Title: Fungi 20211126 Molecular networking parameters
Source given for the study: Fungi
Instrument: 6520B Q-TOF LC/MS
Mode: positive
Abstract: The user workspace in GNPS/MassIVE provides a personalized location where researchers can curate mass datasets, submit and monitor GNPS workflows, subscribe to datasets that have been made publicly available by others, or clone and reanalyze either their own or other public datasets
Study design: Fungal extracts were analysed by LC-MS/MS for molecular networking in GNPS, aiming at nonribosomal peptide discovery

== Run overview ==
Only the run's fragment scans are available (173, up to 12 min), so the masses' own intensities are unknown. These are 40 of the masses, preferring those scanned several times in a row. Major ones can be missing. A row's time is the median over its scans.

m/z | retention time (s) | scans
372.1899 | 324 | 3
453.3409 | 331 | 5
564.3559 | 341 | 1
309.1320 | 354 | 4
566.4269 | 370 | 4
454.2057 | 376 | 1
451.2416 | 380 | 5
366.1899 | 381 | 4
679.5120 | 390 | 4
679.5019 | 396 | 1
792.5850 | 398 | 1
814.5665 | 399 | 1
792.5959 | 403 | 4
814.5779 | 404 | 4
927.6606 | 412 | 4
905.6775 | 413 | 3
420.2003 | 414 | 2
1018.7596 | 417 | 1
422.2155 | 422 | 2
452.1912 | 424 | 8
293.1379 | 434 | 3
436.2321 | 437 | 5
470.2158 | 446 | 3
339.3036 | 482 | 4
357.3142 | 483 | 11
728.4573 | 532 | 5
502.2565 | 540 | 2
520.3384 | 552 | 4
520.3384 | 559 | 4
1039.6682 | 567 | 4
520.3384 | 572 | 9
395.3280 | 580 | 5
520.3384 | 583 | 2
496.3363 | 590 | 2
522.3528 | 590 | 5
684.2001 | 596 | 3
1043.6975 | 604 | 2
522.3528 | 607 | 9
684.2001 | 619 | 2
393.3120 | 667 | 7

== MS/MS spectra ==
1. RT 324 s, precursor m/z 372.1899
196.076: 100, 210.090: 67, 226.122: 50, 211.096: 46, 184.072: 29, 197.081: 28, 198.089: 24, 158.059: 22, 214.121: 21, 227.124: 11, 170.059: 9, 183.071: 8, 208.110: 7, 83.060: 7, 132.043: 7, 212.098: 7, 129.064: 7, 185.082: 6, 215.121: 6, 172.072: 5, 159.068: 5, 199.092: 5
[M+H]+ of C20H25N3O4; best candidate, uncertain: Solitumine B, C=CC(C)(C)c1[nH]c2ccccc2c(=O)c1CNC(=O)CCC(N)C(=O)O. Confidence 0.57.
Structure candidates for C20H25N3O4 [M+H]+, most likely first: Solitumine B, C=CC(C)(C)c1[nH]c2ccccc2c(=O)c1CNC(=O)CCC(N)C(=O)O, p=57%; something else, p=43%

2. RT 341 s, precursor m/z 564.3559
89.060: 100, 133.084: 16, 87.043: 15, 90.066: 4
[M+NH4]+ of C24H50O13; best candidate, uncertain: dodecaethylene glycol, OCCOCCOCCOCCOCCOCCOCCOCCOCCOCCOCCOCCO. Confidence 0.57.
Structure candidates for C24H50O13 [M+NH4]+, most likely first: dodecaethylene glycol, OCCOCCOCCOCCOCCOCCOCCOCCOCCOCCOCCOCCO, p=57%; something else, p=43%

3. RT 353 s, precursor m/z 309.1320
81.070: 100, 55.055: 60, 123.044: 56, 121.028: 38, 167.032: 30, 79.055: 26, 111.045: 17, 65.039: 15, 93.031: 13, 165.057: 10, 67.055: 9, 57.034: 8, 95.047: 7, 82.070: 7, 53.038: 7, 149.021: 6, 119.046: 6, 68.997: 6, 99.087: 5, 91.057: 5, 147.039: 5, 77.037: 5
Tentatively 11-Hydroxycurvularin, CC1CCCC(O)CC(=O)c2c(O)cc(O)cc2CC(=O)O1 or a related isomer (C16H20O6, [M+H]+). Confidence 0.60.
Structure candidates for C16H20O6 [M+H]+, most likely first: 11-Hydroxycurvularin, CC1CCCC(O)CC(=O)c2c(O)cc(O)cc2CC(=O)O1, p=28%; CC1CCCC(O)CC(=O)Cc2cc(O)cc(O)c2C(=O)O1, p=5%; Curvulone C, CC1CCCC(CC(=O)c2c(O)cc(O)cc2CC(=O)O)O1, p=4%; something else, p=63%

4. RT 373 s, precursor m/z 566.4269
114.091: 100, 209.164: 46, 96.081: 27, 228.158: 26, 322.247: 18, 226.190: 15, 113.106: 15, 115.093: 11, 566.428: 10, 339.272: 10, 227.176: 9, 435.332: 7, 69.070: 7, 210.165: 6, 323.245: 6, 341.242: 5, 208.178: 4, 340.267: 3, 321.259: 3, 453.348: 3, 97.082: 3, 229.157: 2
Ion C30H56N5O5+, likely [M+H]+ of C30H55N5O5; structure open. A better scan would help confirm this. Confidence 0.77.
Structure candidates for C30H55N5O5 [M+H]+, most likely first: O=C1CCCCCNC(=O)CCCCCNC(=O)CCCCCNC(=O)CCCCCNC(=O)CCCCCN1, p=41%; something else, p=59%

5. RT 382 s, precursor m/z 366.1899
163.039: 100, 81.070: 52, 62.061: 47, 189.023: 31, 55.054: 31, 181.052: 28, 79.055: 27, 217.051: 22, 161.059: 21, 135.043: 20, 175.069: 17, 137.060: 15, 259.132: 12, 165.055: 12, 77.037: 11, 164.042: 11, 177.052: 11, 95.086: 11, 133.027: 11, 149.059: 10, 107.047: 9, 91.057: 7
Ion C19H28NO6+, likely [M+H]+ of C19H27NO6; structure open. Confidence 0.74.

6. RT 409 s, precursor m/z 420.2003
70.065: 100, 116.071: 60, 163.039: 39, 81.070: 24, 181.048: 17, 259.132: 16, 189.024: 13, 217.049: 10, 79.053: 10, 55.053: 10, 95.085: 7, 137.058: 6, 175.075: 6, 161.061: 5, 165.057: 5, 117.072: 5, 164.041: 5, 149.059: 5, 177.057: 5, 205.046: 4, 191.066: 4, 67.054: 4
Ion C22H30NO7+, likely [M+H]+ of C22H29NO7; structure open. Confidence 0.77.

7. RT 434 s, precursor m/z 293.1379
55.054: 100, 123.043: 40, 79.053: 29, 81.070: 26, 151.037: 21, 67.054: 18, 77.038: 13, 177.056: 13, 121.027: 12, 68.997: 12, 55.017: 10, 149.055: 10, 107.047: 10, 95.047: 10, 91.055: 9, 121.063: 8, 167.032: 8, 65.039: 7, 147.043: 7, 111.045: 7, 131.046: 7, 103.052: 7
[M+H]+ of C16H20O5. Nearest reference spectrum curvularin, CC1CCCCCC(=O)c2c(O)cc(O)cc2CC(=O)O1; the fit is partial, so an isomer is as likely.

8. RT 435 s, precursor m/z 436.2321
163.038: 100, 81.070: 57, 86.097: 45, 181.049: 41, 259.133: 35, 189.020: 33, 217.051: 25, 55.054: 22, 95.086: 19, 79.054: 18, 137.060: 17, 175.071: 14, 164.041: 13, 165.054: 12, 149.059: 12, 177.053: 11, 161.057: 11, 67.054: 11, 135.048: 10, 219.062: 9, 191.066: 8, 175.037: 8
Ion C23H34NO7+, likely [M+H]+ of C23H33NO7; structure open. Confidence 0.76.

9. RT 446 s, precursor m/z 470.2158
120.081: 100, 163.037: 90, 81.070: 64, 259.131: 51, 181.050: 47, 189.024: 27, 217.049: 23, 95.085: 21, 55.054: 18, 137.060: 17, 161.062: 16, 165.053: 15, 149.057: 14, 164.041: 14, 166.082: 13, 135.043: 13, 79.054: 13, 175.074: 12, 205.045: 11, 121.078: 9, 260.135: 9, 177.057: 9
Ion C26H32NO7+, likely [M+H]+ of C26H31NO7; structure open. Confidence 0.88. Class: Carboxylic acids and derivatives.

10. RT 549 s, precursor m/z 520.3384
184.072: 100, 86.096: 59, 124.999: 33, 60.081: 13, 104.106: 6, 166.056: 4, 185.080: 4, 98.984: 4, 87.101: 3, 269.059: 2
Lipid: LPC 18:2 (C26H50NO7P, [M+H]+).

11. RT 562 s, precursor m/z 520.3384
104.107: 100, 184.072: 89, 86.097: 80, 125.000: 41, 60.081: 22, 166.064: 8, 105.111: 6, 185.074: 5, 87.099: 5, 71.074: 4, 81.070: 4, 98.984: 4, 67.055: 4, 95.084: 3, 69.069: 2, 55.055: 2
[M+H]+ of LPC 18:2, C26H50NO7P (rule-based lipid annotation).

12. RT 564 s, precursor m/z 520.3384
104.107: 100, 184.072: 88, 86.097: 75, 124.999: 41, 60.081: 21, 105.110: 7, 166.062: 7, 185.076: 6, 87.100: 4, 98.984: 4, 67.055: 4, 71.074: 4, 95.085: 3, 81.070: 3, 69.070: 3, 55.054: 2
Lipid: LPC 18:2 (C26H50NO7P, [M+H]+).

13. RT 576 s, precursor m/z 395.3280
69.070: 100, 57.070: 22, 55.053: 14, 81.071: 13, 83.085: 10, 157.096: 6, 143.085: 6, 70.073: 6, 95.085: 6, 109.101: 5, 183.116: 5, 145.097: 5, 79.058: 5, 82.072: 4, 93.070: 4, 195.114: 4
Ion C28H43O+, likely [M+H]+ of C28H42O; structure open. Confidence 0.79.

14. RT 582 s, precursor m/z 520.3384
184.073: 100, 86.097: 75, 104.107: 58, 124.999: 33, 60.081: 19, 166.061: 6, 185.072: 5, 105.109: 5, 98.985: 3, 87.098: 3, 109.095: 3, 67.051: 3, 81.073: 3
[M+H]+ of LPC 18:2, C26H50NO7P (rule-based lipid annotation). The chain is known only by its carbons and double bonds.

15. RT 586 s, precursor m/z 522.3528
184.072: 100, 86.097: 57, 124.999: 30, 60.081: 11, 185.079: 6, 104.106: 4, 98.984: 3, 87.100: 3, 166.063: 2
lysophosphatidylcholine; LPC 18:1; C26H52NO7P; [M+H]+. The chain is known only by its carbons and double bonds.

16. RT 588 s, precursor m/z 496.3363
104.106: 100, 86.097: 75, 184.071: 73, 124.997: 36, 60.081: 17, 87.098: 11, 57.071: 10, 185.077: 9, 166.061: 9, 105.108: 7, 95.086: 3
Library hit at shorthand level: LPC 16:0 | C24H51NO7P | [M]+. Branching and the place of the chain on the backbone are not determined. Compound class: lysophosphatidylcholine.

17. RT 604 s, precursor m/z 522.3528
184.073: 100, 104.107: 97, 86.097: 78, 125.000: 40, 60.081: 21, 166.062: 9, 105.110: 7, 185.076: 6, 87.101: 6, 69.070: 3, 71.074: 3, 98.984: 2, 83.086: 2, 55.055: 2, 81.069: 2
LPC 18:1, C26H52NO7P, [M+H]+; lysophosphatidylcholine by its class-specific fragments. Double-bond position and branching are not determined.

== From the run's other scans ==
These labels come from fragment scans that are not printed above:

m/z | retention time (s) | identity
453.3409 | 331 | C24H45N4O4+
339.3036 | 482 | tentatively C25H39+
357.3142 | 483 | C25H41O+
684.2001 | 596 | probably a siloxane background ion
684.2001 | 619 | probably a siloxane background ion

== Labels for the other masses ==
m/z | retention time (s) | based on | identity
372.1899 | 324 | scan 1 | tentatively Solitumine B, C20H25N3O4 [M+H]+
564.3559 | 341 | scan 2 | tentatively dodecaethylene glycol, C24H50O13 [M+NH4]+, usually a lab contaminant
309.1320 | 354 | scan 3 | tentatively 11-Hydroxycurvularin or an isomer, C16H20O6 [M+H]+
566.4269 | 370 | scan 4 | probably C30H55N5O5 [M+H]+
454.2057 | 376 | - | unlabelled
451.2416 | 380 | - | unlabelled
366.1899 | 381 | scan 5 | probably C19H27NO6 [M+H]+
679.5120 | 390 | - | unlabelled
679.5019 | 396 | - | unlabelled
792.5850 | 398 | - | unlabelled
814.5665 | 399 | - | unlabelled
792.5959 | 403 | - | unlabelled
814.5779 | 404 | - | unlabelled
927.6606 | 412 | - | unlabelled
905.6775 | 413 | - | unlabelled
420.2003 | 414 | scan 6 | probably C22H29NO7 [M+H]+
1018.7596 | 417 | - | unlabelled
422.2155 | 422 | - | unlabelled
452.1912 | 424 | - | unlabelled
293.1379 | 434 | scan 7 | tentatively curvularin or an isomer, C16H20O5 [M+H]+
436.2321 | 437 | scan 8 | probably C23H33NO7 [M+H]+
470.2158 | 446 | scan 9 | probably C26H31NO7 [M+H]+
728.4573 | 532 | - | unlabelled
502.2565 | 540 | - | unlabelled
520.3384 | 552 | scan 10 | LPC 18:2, C26H50NO7P [M+H]+
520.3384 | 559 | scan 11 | LPC 18:2, C26H50NO7P [M+H]+
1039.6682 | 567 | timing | probably [2M+H]+ of the molecule that gives 520.3384 (LPC 18:2)
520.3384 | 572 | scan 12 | LPC 18:2, C26H50NO7P [M+H]+
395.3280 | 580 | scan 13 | probably C28H42O [M+H]+
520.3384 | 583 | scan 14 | LPC 18:2, C26H50NO7P [M+H]+
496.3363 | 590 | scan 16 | putatively LPC 16:0, C24H51NO7P [M]+
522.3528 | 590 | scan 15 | LPC 18:1, C26H52NO7P [M+H]+
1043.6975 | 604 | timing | probably [2M+H]+ of the molecule that gives 522.3528 (LPC 18:1)
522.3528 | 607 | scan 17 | LPC 18:1, C26H52NO7P [M+H]+
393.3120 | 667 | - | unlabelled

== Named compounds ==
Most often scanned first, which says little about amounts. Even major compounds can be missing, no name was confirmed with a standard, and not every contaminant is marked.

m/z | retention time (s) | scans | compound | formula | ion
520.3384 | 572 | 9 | LPC 18:2 | C26H50NO7P | [M+H]+
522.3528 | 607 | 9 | LPC 18:1 | C26H52NO7P | [M+H]+
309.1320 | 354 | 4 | tentatively 11-Hydroxycurvularin or an isomer | C16H20O6 | [M+H]+
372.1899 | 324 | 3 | tentatively Solitumine B | C20H25N3O4 | [M+H]+
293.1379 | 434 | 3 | tentatively curvularin or an isomer | C16H20O5 | [M+H]+
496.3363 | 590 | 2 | putatively LPC 16:0 | C24H51NO7P | [M]+
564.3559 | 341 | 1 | tentatively dodecaethylene glycol, usually a lab contaminant | C24H50O13 | [M+NH4]+